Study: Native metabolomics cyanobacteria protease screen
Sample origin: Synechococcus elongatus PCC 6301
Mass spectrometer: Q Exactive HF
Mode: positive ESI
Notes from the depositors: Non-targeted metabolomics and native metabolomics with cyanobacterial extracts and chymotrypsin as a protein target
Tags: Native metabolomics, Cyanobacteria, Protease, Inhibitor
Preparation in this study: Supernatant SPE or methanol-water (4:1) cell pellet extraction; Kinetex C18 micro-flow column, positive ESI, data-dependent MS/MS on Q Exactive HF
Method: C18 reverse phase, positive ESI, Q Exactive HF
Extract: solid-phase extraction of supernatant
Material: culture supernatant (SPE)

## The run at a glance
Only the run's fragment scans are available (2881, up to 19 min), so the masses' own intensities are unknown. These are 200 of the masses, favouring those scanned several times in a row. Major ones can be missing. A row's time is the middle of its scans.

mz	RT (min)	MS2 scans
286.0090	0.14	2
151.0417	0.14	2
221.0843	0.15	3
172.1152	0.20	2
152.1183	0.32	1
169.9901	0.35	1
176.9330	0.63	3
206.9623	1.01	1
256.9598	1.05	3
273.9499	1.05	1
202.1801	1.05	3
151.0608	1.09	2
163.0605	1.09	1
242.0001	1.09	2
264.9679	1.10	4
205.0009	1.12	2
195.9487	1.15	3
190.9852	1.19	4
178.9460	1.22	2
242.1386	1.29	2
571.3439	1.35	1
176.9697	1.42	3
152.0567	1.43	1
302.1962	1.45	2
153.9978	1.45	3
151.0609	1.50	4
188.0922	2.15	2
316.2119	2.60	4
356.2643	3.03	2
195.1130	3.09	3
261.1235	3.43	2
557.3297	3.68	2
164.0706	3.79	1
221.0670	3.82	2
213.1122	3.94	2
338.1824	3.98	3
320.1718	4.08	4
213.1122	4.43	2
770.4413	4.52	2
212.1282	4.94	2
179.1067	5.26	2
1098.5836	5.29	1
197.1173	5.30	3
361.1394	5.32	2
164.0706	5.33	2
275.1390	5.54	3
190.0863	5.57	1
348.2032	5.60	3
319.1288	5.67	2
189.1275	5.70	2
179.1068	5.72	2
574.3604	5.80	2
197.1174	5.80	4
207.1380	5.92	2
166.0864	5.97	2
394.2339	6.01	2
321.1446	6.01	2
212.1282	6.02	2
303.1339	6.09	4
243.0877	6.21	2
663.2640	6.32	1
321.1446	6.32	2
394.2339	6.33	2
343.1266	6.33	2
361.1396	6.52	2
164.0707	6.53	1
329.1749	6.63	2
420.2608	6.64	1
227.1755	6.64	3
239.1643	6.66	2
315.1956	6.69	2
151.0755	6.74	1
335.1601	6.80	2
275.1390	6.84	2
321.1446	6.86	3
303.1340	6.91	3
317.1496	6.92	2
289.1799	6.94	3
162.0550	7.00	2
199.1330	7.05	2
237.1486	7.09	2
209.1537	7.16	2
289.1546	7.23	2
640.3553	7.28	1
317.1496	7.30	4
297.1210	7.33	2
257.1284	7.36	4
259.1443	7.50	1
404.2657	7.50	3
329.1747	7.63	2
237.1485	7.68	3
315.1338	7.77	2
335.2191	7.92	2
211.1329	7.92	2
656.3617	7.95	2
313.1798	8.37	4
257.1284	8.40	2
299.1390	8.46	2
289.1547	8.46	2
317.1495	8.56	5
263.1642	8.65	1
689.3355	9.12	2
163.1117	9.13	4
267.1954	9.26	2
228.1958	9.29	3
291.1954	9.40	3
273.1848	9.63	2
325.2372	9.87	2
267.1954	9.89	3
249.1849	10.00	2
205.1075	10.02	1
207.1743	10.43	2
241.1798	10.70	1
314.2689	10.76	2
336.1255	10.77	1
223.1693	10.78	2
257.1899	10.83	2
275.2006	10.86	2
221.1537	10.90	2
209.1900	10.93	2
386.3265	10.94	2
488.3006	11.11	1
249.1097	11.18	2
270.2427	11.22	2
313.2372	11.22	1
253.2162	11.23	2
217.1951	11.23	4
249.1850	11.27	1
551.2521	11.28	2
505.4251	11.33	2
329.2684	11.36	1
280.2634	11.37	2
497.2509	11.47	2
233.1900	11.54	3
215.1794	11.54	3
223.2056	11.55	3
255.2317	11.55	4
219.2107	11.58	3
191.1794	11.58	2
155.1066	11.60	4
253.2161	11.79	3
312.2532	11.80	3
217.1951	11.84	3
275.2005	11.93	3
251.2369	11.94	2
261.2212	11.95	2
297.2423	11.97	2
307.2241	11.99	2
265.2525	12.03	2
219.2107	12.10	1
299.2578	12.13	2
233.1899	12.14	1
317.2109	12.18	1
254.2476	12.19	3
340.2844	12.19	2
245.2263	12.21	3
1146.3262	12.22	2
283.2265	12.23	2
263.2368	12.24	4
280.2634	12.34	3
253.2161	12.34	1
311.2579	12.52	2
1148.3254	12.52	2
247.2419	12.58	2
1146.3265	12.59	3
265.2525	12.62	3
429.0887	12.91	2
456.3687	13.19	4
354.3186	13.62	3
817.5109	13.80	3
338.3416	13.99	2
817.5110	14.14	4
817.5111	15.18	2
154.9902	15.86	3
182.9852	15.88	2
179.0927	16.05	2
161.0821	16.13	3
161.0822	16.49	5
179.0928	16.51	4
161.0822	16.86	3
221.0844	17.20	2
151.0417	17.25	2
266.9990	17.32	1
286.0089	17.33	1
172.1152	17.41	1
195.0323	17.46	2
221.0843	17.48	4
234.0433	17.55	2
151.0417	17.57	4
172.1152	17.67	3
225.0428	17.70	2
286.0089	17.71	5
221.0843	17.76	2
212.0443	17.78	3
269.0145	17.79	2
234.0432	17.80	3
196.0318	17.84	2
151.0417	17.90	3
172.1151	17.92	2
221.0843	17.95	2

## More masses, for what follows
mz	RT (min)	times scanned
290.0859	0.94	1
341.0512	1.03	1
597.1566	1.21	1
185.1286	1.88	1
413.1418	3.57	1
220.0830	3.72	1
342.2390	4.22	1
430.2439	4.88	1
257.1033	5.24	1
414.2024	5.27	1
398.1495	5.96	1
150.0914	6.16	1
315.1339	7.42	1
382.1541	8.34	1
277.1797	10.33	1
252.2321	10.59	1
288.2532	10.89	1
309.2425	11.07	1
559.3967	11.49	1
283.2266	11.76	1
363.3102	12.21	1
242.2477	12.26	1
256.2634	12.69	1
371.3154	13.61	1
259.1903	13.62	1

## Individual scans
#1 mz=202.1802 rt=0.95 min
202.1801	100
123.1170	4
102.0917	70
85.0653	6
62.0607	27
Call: C11H23NO2, seen as [M+H]+. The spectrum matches 4-Hydroxy-1-(2-hydroxyethyl)-2,2,6,6-tetramethylpiperidine, CC1(C)CC(O)CC(C)(C)N1CCO (MSI level 2).
Peak assignments: m/z 62.0607 C2H8NO+ loss of C9H16O | m/z 85.0653 C5H9O+ loss of C6H15NO | m/z 102.0917 C5H12NO+ loss of C6H12O | m/z 123.1170 C9H15+ | m/z 202.1801 C11H24NO2+ precursor

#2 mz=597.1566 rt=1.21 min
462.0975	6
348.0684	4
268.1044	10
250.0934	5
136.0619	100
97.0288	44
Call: [M+H]+ of C20H25N10O10P; a weak lead is Nc1ncnc2c1ncn2C1OC(COP(=O)(O)OC2C(CO)OC(n3cnc4c(N)ncnc43)C2O)C(O)C1O or something close to it. Class: Purine nucleotides.
Peak assignments: m/z 97.0288 C5H5O2+ | m/z 136.0619 C5H6N5+
Structure candidates for C20H25N10O10P [M+H]+, most likely first: Nc1ncnc2c1ncn2C1OC(COP(=O)(O)OC2C(CO)OC(n3cnc4c(N)ncnc43)C2O)C(O)C1O 0.32 | Nc1ncnc2c1ncn2C1OC(COP(=O)(O)OC2C(O)C(CO)OC2n2cnc3c(N)ncnc32)C(O)C1O 0.10 | Nc1ncnc2c1ncn2C1OC(COP(=O)(O)OCC2OC(n3cnc4c(N)ncnc43)C(O)C2O)C(O)C1O 0.04 | COC1OC(n2cnc3c(N)ncnc32)C(O)C1OP(=O)(O)OCC1OC(n2cnc3c(N)ncnc32)C(O)C1O 0.04 | not listed 0.50

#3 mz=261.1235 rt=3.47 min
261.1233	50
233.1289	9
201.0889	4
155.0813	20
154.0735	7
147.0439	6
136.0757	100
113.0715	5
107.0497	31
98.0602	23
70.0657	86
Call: [M+H]+, C14H16N2O3, O=C1C(Cc2ccc(O)cc2)N=C(O)C2CCCN12, cyclo(tyrosyl-prolyl) [level 2]. Belongs to Carboxylic acids and derivatives.
Peak assignments: m/z 70.0657 C4H8N+ pyrrolinium (proline/pyrrolidine immonium) | m/z 98.0602 C5H8NO+ loss of C9H9NO2 | m/z 107.0497 C7H7O+ hydroxybenzyl | m/z 113.0715 C5H9N2O+ loss of C9H8O2 | m/z 136.0757 C8H10NO+ tyrosine immonium | m/z 147.0439 C9H7O2+ loss of C5H10N2O | m/z 155.0813 C7H11N2O2+ (*C1N=C(O)C2CCCN2C1=O) | m/z 233.1289 C13H17N2O2+ loss of CO | m/z 261.1233 C14H17N2O3+ precursor

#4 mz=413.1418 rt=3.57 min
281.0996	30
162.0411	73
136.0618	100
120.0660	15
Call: [M+H]+ of C15H20N6O8, probably N6-Threonylcarbamoyladenosine, CC(O)C(NC(=O)Nc1ncnc2c1ncn2C1OC(CO)C(O)C1O)C(=O)O. Class: Purine nucleosides.
Peak assignments: m/z 120.0660 C4H10NO3+ (*NC(C(=O)O)C(C)O) | m/z 136.0618 C5H6N5+ protonated adenine | m/z 281.0996 C10H13N6O4+ (*n1cnc2c(NC(=O)NC(C(=O)O)C(C)O)ncnc21)
Structure candidates for C15H20N6O8 [M+H]+, most likely first: N6-Threonylcarbamoyladenosine, CC(O)C(NC(=O)Nc1ncnc2c1ncn2C1OC(CO)C(O)C1O)C(=O)O 0.76 | not listed 0.24

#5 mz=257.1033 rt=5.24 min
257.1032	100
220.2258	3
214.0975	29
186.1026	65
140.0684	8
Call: [M+H]+ of C13H12N4O2, probably Lumiflavin, Cc1cc2nc3c(O)nc(=O)nc-3n(C)c2cc1C. Class: Pteridines and derivatives.
Peak assignments: m/z 186.1026 C11H12N3+ loss of C2HNO2 | m/z 214.0975 C12H12N3O+ loss of HNCO | m/z 257.1032 C13H13N4O2+ precursor
Structure candidates for C13H12N4O2 [M+H]+, most likely first: Lumiflavin, Cc1cc2nc3c(O)nc(=O)nc-3n(C)c2cc1C 0.81 | not listed 0.19

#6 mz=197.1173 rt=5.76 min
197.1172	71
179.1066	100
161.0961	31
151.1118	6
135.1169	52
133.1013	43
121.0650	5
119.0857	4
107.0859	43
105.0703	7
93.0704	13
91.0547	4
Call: Level 2: Loliolide | C11H16O3 | [M+H]+ | CC1(C)CC(O)CC2(C)OC(=O)C=C12. Compound class: Organoheterocyclic compounds > Benzofurans.
Peak assignments: m/z 91.0547 C7H7+ loss of C4H10O3 | m/z 93.0704 C7H9+ loss of C4H8O3 | m/z 105.0703 C8H9+ loss of C3H8O3 | m/z 107.0859 C8H11+ loss of C3H6O3 | m/z 119.0857 C9H11+ loss of C2H6O3 | m/z 121.0650 C8H9O+ loss of C3H8O2 | m/z 133.1013 C10H13+ loss of CH2O2 + H2O | m/z 135.1169 C10H15+ loss of CH2O3 | m/z 151.1118 C10H15O+ loss of CH2O2 | m/z 161.0961 C11H13O+ loss of 2 H2O | m/z 179.1066 C11H15O2+ loss of H2O | m/z 197.1172 C11H17O3+ precursor

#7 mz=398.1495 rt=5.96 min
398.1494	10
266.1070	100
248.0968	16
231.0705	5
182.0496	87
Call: [M+H]+ of C16H23N5O5S, probably 2-Methylthioribosyl-trans-zeatin, CSc1nc(NCC=C(C)CO)c2ncn(C3OC(CO)C(O)C3O)c2n1.
Peak assignments: m/z 231.0705 C11H11N4S+ loss of C5H13NO5 | m/z 398.1494 C16H24N5O5S+ precursor
Structure candidates for C16H23N5O5S [M+H]+, most likely first: 2-Methylthioribosyl-trans-zeatin, CSc1nc(NCC=C(C)CO)c2ncn(C3OC(CO)C(O)C3O)c2n1 0.71 | not listed 0.29

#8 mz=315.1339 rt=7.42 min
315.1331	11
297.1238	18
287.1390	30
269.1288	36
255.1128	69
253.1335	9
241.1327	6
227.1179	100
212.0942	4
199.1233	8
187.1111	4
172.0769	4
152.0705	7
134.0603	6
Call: [M+H]+ of C17H18N2O4; a weak lead is C=CC1=C(C)C(=O)NC1=Cc1[nH]c(C=O)c(CCC(=O)O)c1C or something close to it. Class: Tetrapyrroles and derivatives.
Peak assignments: m/z 134.0603 C8H8NO+ loss of C9H11NO3 | m/z 152.0705 C8H10NO2+ loss of C9H9NO2 | m/z 172.0769 C11H10NO+ loss of C6H9NO3 | m/z 199.1233 C13H15N2+ loss of C4H4O4 | m/z 227.1179 C14H15N2O+ loss of C3H4O3 | m/z 253.1335 C16H17N2O+ loss of CH2O3 | m/z 255.1128 C15H15N2O2+ loss of C2H4O2 | m/z 269.1288 C16H17N2O2+ loss of CH2O2 | m/z 287.1390 C16H19N2O3+ loss of CO | m/z 297.1238 C17H17N2O3+ loss of H2O | m/z 315.1331 C17H19N2O4+ precursor
Structure candidates for C17H18N2O4 [M+H]+, most likely first: C=CC1=C(C)C(=O)NC1=Cc1[nH]c(C=O)c(CCC(=O)O)c1C 0.31 | C=CC1=C(C)C(=Cc2[nH]c(C=O)c(CCC(=O)O)c2C)NC1=O 0.23 | not listed 0.46

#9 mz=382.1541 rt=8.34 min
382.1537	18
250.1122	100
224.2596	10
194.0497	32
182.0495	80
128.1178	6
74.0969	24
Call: [M+H]+ of C16H23N5O4S, probably CSc1nc(NCC=C(C)C)c2ncn(C3OC(CO)C(O)C3O)c2n1. Class: Purine nucleosides.
Peak assignments: m/z 74.0969 C4H12N+ | m/z 128.1178 C6H14N3+ | m/z 194.0497 C7H8N5S+ loss of C9H16O4 | m/z 250.1122 C11H16N5S+ (*n1cnc2c(NCC=C(C)C)nc(SC)nc21) | m/z 382.1537 C16H24N5O4S+ precursor
Structure candidates for C16H23N5O4S [M+H]+, most likely first: CSc1nc(NCC=C(C)C)c2ncn(C3OC(CO)C(O)C3O)c2n1 0.76 | not listed 0.24

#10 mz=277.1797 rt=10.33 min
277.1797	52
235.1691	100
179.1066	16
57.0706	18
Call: [M+H]+ of C17H24O3; a weak lead is (2,6-ditert-butyl-4-formylphenyl) acetate, CC(=O)Oc1c(C(C)(C)C)cc(C=O)cc1C(C)(C)C or something close to it.
Peak assignments: m/z 57.0706 C4H9+ | m/z 179.1066 C11H15O2+ loss of C6H10O | m/z 235.1691 C15H23O2+ loss of C2H2O | m/z 277.1797 C17H25O3+ precursor
Structure candidates for C17H24O3 [M+H]+, most likely first: (2,6-ditert-butyl-4-formylphenyl) acetate, CC(=O)Oc1c(C(C)(C)C)cc(C=O)cc1C(C)(C)C 0.21 | (2,4-ditert-butyl-6-formylphenyl) acetate, CC(=O)Oc1c(C=O)cc(C(C)(C)C)cc1C(C)(C)C 0.05 | (3,6-ditert-butyl-2-formylphenyl) acetate, CC(=O)Oc1c(C(C)(C)C)ccc(C(C)(C)C)c1C=O 0.03 | CC(=O)OC=C1C=C(C(C)(C)C)C(=O)C(C(C)(C)C)=C1 0.03 | not listed 0.68

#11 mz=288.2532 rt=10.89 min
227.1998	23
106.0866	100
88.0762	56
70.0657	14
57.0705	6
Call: Neutral formula C16H33NO3 ([M+H]+); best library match Lauryl diethanolamide, SMILES CCCCCCCCCCCC(=O)N(CCO)CCO. The spectrum does not place double bonds or branches. (Lipids and lipid-like molecules / Fatty Acyls).
Peak assignments: m/z 57.0705 C4H9+ | m/z 70.0657 C4H8N+ | m/z 88.0762 C4H10NO+ | m/z 106.0866 C4H12NO2+ loss of C12H22O

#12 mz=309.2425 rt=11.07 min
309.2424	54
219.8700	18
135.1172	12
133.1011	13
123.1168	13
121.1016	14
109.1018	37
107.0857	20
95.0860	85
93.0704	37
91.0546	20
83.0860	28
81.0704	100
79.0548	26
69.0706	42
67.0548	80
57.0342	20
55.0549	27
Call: Tentatively the lipid MG 16:2 (C19H34O4, [M+H-H2O]+).
Peak assignments: m/z 55.0549 C4H7+ | m/z 57.0342 C3H5O+ | m/z 67.0548 C5H7+ | m/z 69.0706 C5H9+ | m/z 79.0548 C6H7+ | m/z 81.0704 C6H9+ | m/z 83.0860 C6H11+ | m/z 91.0546 C7H7+ | m/z 93.0704 C7H9+ | m/z 95.0860 C7H11+ | m/z 107.0857 C8H11+ | m/z 109.1018 C8H13+ | m/z 121.1016 C9H13+ loss of C10H20O3 | m/z 123.1168 C9H15+ loss of C10H18O3 | m/z 133.1011 C10H13+ loss of C9H20O3 | m/z 135.1172 C10H15+ loss of C9H18O3 | m/z 309.2424 C19H33O3+ precursor

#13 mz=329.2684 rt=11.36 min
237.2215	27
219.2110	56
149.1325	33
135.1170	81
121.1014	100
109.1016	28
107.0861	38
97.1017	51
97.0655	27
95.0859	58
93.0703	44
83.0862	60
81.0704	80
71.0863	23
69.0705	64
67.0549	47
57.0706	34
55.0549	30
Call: [M+H]+ of MG 16:1, C19H36O4.
Peak assignments: m/z 55.0549 C4H7+ | m/z 57.0706 C4H9+ | m/z 67.0549 C5H7+ | m/z 69.0705 C5H9+ | m/z 71.0863 C5H11+ | m/z 81.0704 C6H9+ | m/z 83.0862 C6H11+ | m/z 93.0703 C7H9+ | m/z 95.0859 C7H11+ | m/z 97.0655 C6H9O+ | m/z 97.1017 C7H13+ | m/z 107.0861 C8H11+ | m/z 109.1016 C8H13+ | m/z 121.1014 C9H13+ | m/z 135.1170 C10H15+ | m/z 149.1325 C11H17+ | m/z 219.2110 C16H27+ | m/z 237.2215 C16H29O+ loss of C3H8O3

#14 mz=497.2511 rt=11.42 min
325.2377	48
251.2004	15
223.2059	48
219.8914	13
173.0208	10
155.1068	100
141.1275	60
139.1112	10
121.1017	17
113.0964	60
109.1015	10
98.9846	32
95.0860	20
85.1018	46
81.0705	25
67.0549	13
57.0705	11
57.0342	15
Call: Tentatively the lipid LPG 16:2;O (C22H41O10P, [M+H]+).
Peak assignments: m/z 57.0342 C3H5O+ | m/z 57.0705 C4H9+ | m/z 67.0549 C5H7+ | m/z 81.0705 C6H9+ | m/z 85.1018 C6H13+ | m/z 95.0860 C7H11+ | m/z 98.9846 H4O4P+ | m/z 109.1015 C8H13+ | m/z 113.0964 C7H13O+ | m/z 121.1017 C9H13+ | m/z 139.1112 C9H15O+ | m/z 141.1275 C9H17O+ | m/z 155.1068 C9H15O2+ | m/z 173.0208 C3H10O6P+ | m/z 223.2059 C15H27O+ | m/z 251.2004 C16H27O2+ | m/z 325.2377 C19H33O4+ loss of C3H9O6P

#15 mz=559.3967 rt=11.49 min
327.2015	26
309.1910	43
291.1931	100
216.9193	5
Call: Tentatively the lipid FA 16:2;O (C16H28O3, [2M+Na]+). This ion alone may not settle the call.
Peak assignments: m/z 291.1931 C16H28NaO3+

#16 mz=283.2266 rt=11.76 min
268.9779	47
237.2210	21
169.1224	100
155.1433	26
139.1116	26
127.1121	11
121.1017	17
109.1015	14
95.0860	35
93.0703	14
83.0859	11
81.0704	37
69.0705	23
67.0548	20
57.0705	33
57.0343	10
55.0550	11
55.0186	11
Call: Tentatively the lipid FA 17:2;O (C17H30O3, [M+H]+).
Peak assignments: m/z 55.0186 C3H3O+ | m/z 55.0550 C4H7+ | m/z 57.0343 C3H5O+ | m/z 57.0705 C4H9+ | m/z 67.0548 C5H7+ | m/z 69.0705 C5H9+ | m/z 81.0704 C6H9+ | m/z 83.0859 C6H11+ | m/z 93.0703 C7H9+ loss of C10H22O3 | m/z 95.0860 C7H11+ loss of C10H20O3 | m/z 109.1015 C8H13+ loss of C9H18O3 | m/z 121.1017 C9H13+ loss of C8H18O3 | m/z 127.1121 C8H15O+ loss of C9H16O2 | m/z 139.1116 C9H15O+ loss of C8H16O2 | m/z 155.1433 C10H19O+ loss of C7H12O2 | m/z 169.1224 C10H17O2+ loss of C7H14O

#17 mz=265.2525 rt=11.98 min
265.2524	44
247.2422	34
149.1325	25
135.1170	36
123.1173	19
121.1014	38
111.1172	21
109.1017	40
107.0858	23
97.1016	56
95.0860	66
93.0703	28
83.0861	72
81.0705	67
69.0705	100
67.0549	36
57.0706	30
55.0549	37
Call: Lipid FA 18:1 (C18H34O2, [M+H-H2O]+), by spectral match. Compound class: fatty acid.
Peak assignments: m/z 55.0549 C4H7+ | m/z 57.0706 C4H9+ | m/z 67.0549 C5H7+ loss of C13H26O | m/z 69.0705 C5H9+ loss of C13H24O | m/z 81.0705 C6H9+ loss of C12H24O | m/z 83.0861 C6H11+ loss of C12H22O | m/z 93.0703 C7H9+ loss of C11H24O | m/z 95.0860 C7H11+ loss of C11H22O | m/z 97.1016 C7H13+ loss of C11H20O | m/z 107.0858 C8H11+ loss of C10H22O | m/z 109.1017 C8H13+ loss of C10H20O | m/z 111.1172 C8H15+ loss of C10H18O | m/z 121.1014 C9H13+ loss of C9H20O | m/z 123.1173 C9H15+ loss of C9H18O | m/z 135.1170 C10H15+ loss of C8H18O | m/z 149.1325 C11H17+ loss of C7H16O | m/z 247.2422 C18H31+ loss of H2O | m/z 265.2524 C18H33O+ precursor

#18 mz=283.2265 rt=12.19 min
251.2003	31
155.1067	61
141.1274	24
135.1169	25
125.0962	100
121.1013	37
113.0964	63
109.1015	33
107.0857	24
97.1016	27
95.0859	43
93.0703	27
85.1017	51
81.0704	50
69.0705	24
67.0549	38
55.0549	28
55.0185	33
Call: Tentatively the lipid FA 16:2;O methyl ester (C17H30O3, [M+H]+).
Peak assignments: m/z 55.0185 C3H3O+ | m/z 55.0549 C4H7+ | m/z 67.0549 C5H7+ | m/z 69.0705 C5H9+ | m/z 81.0704 C6H9+ | m/z 85.1017 C6H13+ loss of C11H18O3 | m/z 93.0703 C7H9+ loss of C10H22O3 | m/z 95.0859 C7H11+ loss of C10H20O3 | m/z 97.1016 C7H13+ loss of C10H18O3 | m/z 107.0857 C8H11+ loss of C9H20O3 | m/z 109.1015 C8H13+ loss of C9H18O3 | m/z 113.0964 C7H13O+ loss of C10H18O2 | m/z 121.1013 C9H13+ loss of C8H18O3 | m/z 125.0962 C8H13O+ loss of C9H18O2 | m/z 135.1169 C10H15+ loss of C7H16O3 | m/z 141.1274 C9H17O+ loss of C8H14O2 | m/z 155.1067 C9H15O2+ loss of C8H16O | m/z 251.2003 C16H27O2+ loss of CH4O

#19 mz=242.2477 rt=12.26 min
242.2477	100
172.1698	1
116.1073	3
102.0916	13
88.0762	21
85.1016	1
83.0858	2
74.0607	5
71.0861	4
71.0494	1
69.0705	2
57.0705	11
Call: [M+H]+ of C15H31NO; a weak lead is Pentadecanamide, CCCCCCCCCCCCCCC(N)=O or something close to it. Class: Fatty Acyls.
Peak assignments: m/z 57.0705 C4H9+ loss of C11H23NO | m/z 69.0705 C5H9+ loss of C10H23NO | m/z 71.0494 C4H7O+ loss of C11H25N | m/z 71.0861 C5H11+ loss of C10H21NO | m/z 74.0607 C3H8NO+ loss of C12H24 | m/z 83.0858 C6H11+ loss of C9H21NO | m/z 85.1016 C6H13+ loss of C9H19NO | m/z 88.0762 C4H10NO+ loss of C11H22 | m/z 102.0916 C5H12NO+ loss of C10H20 | m/z 116.1073 C6H14NO+ loss of C9H18 | m/z 172.1698 C10H22NO+ loss of C5H10 | m/z 242.2477 C15H32NO+ precursor
Structure candidates for C15H31NO [M+H]+, most likely first: Pentadecanamide, CCCCCCCCCCCCCCC(N)=O 0.29 | not listed 0.71

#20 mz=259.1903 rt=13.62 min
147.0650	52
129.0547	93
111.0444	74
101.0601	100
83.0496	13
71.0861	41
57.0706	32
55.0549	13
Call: Likely Mono(2-ethylhexyl) adipate, CCCCC(CC)COC(=O)CCCCC(=O)O or a close isomer (C14H26O4, [M+H]+). Class: Fatty Acyls.
Peak assignments: m/z 55.0549 C4H7+ | m/z 57.0706 C4H9+ | m/z 71.0861 C5H11+ loss of C9H16O4 | m/z 83.0496 C5H7O+ loss of C9H20O3 | m/z 101.0601 C5H9O2+ loss of C9H18O2 | m/z 111.0444 C6H7O2+ | m/z 129.0547 C6H9O3+ loss of C8H18O | m/z 147.0650 C6H11O4+ loss of C8H16
Structure candidates for C14H26O4 [M+H]+, most likely first: Mono(2-ethylhexyl) adipate, CCCCC(CC)COC(=O)CCCCC(=O)O 0.40 | Diisobutyl adipate, CC(C)COC(=O)CCCCC(=O)OCC(C)C 0.04 | not listed 0.56

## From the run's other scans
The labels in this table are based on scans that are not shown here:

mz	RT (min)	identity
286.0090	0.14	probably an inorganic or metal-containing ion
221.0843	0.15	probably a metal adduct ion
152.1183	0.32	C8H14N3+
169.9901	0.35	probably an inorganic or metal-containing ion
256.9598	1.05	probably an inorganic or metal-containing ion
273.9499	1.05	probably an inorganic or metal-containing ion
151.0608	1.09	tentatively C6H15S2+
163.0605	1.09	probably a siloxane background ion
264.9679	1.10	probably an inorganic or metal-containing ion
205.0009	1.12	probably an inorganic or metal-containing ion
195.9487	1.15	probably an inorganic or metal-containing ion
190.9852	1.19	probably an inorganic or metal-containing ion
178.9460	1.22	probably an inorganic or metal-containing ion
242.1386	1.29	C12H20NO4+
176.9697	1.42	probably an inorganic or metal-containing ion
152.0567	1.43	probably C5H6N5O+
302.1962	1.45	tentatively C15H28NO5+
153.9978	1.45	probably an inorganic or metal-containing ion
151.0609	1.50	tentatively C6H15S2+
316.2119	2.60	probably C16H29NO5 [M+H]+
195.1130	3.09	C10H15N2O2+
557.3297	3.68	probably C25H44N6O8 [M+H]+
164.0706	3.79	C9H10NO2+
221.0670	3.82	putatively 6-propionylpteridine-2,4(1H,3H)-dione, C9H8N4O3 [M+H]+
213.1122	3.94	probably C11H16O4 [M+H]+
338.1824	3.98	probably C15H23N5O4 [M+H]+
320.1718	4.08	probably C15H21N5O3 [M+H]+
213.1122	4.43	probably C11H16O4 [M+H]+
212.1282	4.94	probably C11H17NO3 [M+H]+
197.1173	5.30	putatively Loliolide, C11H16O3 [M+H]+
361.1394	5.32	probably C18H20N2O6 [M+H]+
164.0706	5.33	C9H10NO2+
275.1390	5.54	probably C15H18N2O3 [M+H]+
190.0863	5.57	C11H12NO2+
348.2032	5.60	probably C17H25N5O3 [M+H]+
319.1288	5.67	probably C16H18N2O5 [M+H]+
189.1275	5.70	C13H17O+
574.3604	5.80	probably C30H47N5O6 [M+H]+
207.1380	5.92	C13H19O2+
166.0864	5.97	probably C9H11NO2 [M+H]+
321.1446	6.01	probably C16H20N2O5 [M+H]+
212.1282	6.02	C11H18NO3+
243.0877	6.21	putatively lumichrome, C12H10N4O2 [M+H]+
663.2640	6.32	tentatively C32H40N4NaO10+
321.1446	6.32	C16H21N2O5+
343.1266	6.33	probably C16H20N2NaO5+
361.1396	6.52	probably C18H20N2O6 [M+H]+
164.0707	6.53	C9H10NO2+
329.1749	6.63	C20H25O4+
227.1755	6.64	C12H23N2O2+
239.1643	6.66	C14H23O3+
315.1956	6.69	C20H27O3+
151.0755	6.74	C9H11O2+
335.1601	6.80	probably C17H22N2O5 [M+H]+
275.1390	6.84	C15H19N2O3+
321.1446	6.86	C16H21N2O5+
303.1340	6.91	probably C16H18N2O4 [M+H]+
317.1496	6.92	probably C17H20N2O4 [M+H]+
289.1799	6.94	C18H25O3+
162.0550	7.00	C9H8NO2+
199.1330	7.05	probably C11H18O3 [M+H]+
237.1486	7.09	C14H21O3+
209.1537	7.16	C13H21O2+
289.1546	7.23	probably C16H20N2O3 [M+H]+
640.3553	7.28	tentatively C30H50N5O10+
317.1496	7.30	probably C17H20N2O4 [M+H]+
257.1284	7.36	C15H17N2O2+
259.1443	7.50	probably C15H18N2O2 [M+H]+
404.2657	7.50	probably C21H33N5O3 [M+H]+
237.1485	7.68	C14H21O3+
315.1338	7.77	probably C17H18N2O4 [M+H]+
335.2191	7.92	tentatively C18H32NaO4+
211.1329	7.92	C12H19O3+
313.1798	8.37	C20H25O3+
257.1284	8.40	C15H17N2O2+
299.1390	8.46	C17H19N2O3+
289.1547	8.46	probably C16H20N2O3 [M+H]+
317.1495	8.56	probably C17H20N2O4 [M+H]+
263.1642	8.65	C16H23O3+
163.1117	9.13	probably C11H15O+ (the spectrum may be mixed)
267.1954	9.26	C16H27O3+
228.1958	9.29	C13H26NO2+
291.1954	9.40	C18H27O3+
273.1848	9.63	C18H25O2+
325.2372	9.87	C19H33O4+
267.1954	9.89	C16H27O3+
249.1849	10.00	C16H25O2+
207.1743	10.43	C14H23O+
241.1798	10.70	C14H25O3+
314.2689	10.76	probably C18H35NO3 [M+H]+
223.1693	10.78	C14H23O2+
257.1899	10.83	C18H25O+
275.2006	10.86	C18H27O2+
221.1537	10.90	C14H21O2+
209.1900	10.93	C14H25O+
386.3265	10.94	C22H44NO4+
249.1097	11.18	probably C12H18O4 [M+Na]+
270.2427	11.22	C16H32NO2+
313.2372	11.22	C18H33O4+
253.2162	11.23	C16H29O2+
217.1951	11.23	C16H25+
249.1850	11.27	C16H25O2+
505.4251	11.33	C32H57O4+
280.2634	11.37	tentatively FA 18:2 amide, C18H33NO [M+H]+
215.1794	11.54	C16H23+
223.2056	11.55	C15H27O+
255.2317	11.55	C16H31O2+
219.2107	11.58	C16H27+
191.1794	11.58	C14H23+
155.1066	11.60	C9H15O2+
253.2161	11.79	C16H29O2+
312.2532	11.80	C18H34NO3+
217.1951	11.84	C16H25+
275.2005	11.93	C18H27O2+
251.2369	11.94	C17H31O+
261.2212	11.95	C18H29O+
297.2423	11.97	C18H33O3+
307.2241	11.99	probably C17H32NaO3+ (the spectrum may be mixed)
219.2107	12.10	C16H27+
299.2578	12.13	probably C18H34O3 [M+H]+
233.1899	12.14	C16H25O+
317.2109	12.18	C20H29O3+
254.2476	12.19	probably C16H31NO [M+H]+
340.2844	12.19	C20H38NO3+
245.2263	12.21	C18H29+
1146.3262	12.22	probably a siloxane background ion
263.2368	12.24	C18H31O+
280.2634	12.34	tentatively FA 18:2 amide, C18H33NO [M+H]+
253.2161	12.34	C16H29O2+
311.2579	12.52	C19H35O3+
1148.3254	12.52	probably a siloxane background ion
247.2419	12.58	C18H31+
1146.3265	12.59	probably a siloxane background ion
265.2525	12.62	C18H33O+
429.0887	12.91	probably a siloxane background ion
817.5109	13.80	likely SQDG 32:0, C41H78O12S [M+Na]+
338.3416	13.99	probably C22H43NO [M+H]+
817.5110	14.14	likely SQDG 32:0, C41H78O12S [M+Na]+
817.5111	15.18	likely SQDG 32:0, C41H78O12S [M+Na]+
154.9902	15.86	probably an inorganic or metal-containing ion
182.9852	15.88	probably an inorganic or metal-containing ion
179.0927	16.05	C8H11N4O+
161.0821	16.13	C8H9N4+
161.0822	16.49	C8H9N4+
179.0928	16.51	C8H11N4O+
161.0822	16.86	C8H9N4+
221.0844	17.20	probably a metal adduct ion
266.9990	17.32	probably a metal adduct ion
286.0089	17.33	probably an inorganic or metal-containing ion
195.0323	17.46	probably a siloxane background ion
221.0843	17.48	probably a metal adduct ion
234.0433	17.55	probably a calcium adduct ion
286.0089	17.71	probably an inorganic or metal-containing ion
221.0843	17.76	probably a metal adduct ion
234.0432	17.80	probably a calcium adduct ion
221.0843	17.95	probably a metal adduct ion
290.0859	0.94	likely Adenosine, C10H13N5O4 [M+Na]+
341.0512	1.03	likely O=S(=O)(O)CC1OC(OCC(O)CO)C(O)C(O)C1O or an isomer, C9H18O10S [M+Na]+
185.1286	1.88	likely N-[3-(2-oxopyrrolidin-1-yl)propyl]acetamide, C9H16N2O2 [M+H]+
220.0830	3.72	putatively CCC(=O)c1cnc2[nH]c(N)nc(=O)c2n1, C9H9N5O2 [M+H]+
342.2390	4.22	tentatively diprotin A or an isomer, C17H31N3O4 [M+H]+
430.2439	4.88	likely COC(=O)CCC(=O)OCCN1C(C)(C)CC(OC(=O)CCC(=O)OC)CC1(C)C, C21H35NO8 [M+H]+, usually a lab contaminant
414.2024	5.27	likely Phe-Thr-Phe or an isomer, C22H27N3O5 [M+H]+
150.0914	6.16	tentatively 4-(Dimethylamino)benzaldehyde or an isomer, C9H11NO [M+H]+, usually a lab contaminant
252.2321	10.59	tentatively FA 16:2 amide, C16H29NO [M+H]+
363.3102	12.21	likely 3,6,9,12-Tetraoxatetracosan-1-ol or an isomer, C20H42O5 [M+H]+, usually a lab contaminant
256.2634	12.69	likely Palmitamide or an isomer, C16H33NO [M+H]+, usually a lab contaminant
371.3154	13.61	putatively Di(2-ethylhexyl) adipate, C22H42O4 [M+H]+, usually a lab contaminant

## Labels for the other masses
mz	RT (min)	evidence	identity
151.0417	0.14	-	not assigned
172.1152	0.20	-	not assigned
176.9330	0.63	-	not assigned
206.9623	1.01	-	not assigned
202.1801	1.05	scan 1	putatively 4-Hydroxy-1-(2-hydroxyethyl)-2,2,6,6-tetramethylpiperidine, C11H23NO2 [M+H]+, usually a lab contaminant
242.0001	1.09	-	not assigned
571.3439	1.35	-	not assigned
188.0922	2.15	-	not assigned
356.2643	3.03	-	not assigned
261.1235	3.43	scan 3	putatively cyclo(tyrosyl-prolyl), C14H16N2O3 [M+H]+
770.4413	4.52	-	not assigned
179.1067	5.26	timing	probably [M+H-H2O]+ of the molecule that gives 197.1173 (putatively Loliolide)
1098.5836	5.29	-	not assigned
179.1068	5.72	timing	probably [M+H-H2O]+ of the molecule that gives 197.1174 (putatively Loliolide)
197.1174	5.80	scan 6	putatively Loliolide, C11H16O3 [M+H]+
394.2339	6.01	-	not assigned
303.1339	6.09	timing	probably [M+H-H2O]+ of the molecule that gives 321.1446 (C16H20N2O5)
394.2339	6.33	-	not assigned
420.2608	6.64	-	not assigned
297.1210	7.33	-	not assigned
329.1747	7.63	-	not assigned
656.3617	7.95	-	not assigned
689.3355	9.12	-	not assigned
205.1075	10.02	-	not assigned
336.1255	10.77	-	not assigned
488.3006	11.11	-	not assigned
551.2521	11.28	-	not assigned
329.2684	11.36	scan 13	MG 16:1, C19H36O4 [M+H]+
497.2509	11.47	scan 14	tentatively LPG 16:2;O, C22H41O10P [M+H]+
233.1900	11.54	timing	probably [M+H-2H2O]+ of the molecule that gives 559.3967 (tentatively FA 16:2;O)
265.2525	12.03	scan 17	putatively FA 18:1, C18H34O2 [M+H-H2O]+
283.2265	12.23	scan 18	tentatively FA 16:2;O methyl ester, C17H30O3 [M+H]+
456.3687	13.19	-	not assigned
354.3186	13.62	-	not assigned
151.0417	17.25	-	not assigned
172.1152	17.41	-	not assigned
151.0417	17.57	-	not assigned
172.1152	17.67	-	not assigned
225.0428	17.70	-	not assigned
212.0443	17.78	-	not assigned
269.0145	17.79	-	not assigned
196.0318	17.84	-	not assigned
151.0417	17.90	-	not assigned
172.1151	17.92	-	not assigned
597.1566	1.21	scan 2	tentatively Nc1ncnc2c1ncn2C1OC(COP(=O)(O)OC2C(CO)OC(n3cnc4c(N)ncnc43)C2O)C(O)C1O or an isomer, C20H25N10O10P [M+H]+
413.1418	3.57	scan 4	likely N6-Threonylcarbamoyladenosine, C15H20N6O8 [M+H]+
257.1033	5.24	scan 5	likely Lumiflavin, C13H12N4O2 [M+H]+
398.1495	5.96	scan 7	likely 2-Methylthioribosyl-trans-zeatin, C16H23N5O5S [M+H]+
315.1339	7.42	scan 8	tentatively C=CC1=C(C)C(=O)NC1=Cc1[nH]c(C=O)c(CCC(=O)O)c1C or an isomer, C17H18N2O4 [M+H]+
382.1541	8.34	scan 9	likely CSc1nc(NCC=C(C)C)c2ncn(C3OC(CO)C(O)C3O)c2n1, C16H23N5O4S [M+H]+
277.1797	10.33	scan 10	tentatively (2,6-ditert-butyl-4-formylphenyl) acetate or an isomer, C17H24O3 [M+H]+, usually a lab contaminant
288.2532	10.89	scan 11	putatively Lauryl diethanolamide or an isomer, C16H33NO3 [M+H]+, usually a lab contaminant
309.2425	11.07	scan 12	tentatively MG 16:2, C19H34O4 [M+H-H2O]+
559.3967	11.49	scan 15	tentatively FA 16:2;O, C16H28O3 [2M+Na]+
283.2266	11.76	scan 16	tentatively FA 17:2;O, C17H30O3 [M+H]+
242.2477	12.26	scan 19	tentatively Pentadecanamide or an isomer, C15H31NO [M+H]+
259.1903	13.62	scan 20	likely Mono(2-ethylhexyl) adipate or an isomer, C14H26O4 [M+H]+, usually a lab contaminant

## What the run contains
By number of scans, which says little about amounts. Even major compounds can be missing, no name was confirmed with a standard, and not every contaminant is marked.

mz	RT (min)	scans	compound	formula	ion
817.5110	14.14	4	likely SQDG 32:0	C41H78O12S	[M+Na]+
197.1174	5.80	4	putatively Loliolide	C11H16O3	[M+H]+
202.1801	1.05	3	putatively 4-Hydroxy-1-(2-hydroxyethyl)-2,2,6,6-tetramethylpiperidine, usually a lab contaminant	C11H23NO2	[M+H]+
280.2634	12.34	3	tentatively FA 18:2 amide	C18H33NO	[M+H]+
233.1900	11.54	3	tentatively FA 16:2;O	C16H28O3	probably [M+H-2H2O]+
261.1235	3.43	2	putatively cyclo(tyrosyl-prolyl)	C14H16N2O3	[M+H]+
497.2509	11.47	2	tentatively LPG 16:2;O	C22H41O10P	[M+H]+
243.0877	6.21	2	putatively lumichrome	C12H10N4O2	[M+H]+
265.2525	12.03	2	putatively FA 18:1	C18H34O2	[M+H-H2O]+
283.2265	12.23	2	tentatively FA 16:2;O methyl ester	C17H30O3	[M+H]+
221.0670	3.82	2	putatively 6-propionylpteridine-2,4(1H,3H)-dione	C9H8N4O3	[M+H]+
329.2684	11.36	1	MG 16:1	C19H36O4	[M+H]+
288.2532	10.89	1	putatively Lauryl diethanolamide or an isomer, usually a lab contaminant	C16H33NO3	[M+H]+
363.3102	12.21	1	likely 3,6,9,12-Tetraoxatetracosan-1-ol or an isomer, usually a lab contaminant	C20H42O5	[M+H]+
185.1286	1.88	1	likely N-[3-(2-oxopyrrolidin-1-yl)propyl]acetamide	C9H16N2O2	[M+H]+
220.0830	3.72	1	putatively CCC(=O)c1cnc2[nH]c(N)nc(=O)c2n1	C9H9N5O2	[M+H]+
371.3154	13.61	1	putatively Di(2-ethylhexyl) adipate, usually a lab contaminant	C22H42O4	[M+H]+
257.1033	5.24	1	likely Lumiflavin	C13H12N4O2	[M+H]+
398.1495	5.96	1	likely 2-Methylthioribosyl-trans-zeatin	C16H23N5O5S	[M+H]+
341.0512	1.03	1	likely O=S(=O)(O)CC1OC(OCC(O)CO)C(O)C(O)C1O or an isomer	C9H18O10S	[M+Na]+
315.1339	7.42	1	tentatively C=CC1=C(C)C(=O)NC1=Cc1[nH]c(C=O)c(CCC(=O)O)c1C or an isomer	C17H18N2O4	[M+H]+
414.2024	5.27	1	likely Phe-Thr-Phe or an isomer	C22H27N3O5	[M+H]+
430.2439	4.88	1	likely COC(=O)CCC(=O)OCCN1C(C)(C)CC(OC(=O)CCC(=O)OC)CC1(C)C, usually a lab contaminant	C21H35NO8	[M+H]+
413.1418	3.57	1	likely N6-Threonylcarbamoyladenosine	C15H20N6O8	[M+H]+
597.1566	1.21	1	tentatively Nc1ncnc2c1ncn2C1OC(COP(=O)(O)OC2C(CO)OC(n3cnc4c(N)ncnc43)C2O)C(O)C1O or an isomer	C20H25N10O10P	[M+H]+
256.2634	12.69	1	likely Palmitamide or an isomer, usually a lab contaminant	C16H33NO	[M+H]+
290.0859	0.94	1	likely Adenosine	C10H13N5O4	[M+Na]+
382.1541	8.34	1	likely CSc1nc(NCC=C(C)C)c2ncn(C3OC(CO)C(O)C3O)c2n1	C16H23N5O4S	[M+H]+
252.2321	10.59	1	tentatively FA 16:2 amide	C16H29NO	[M+H]+
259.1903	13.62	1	likely Mono(2-ethylhexyl) adipate or an isomer, usually a lab contaminant	C14H26O4	[M+H]+
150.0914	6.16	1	tentatively 4-(Dimethylamino)benzaldehyde or an isomer, usually a lab contaminant	C9H11NO	[M+H]+
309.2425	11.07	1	tentatively MG 16:2	C19H34O4	[M+H-H2O]+
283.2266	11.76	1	tentatively FA 17:2;O	C17H30O3	[M+H]+
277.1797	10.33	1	tentatively (2,6-ditert-butyl-4-formylphenyl) acetate or an isomer, usually a lab contaminant	C17H24O3	[M+H]+
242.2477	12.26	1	tentatively Pentadecanamide or an isomer	C15H31NO	[M+H]+
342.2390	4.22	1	tentatively diprotin A or an isomer	C17H31N3O4	[M+H]+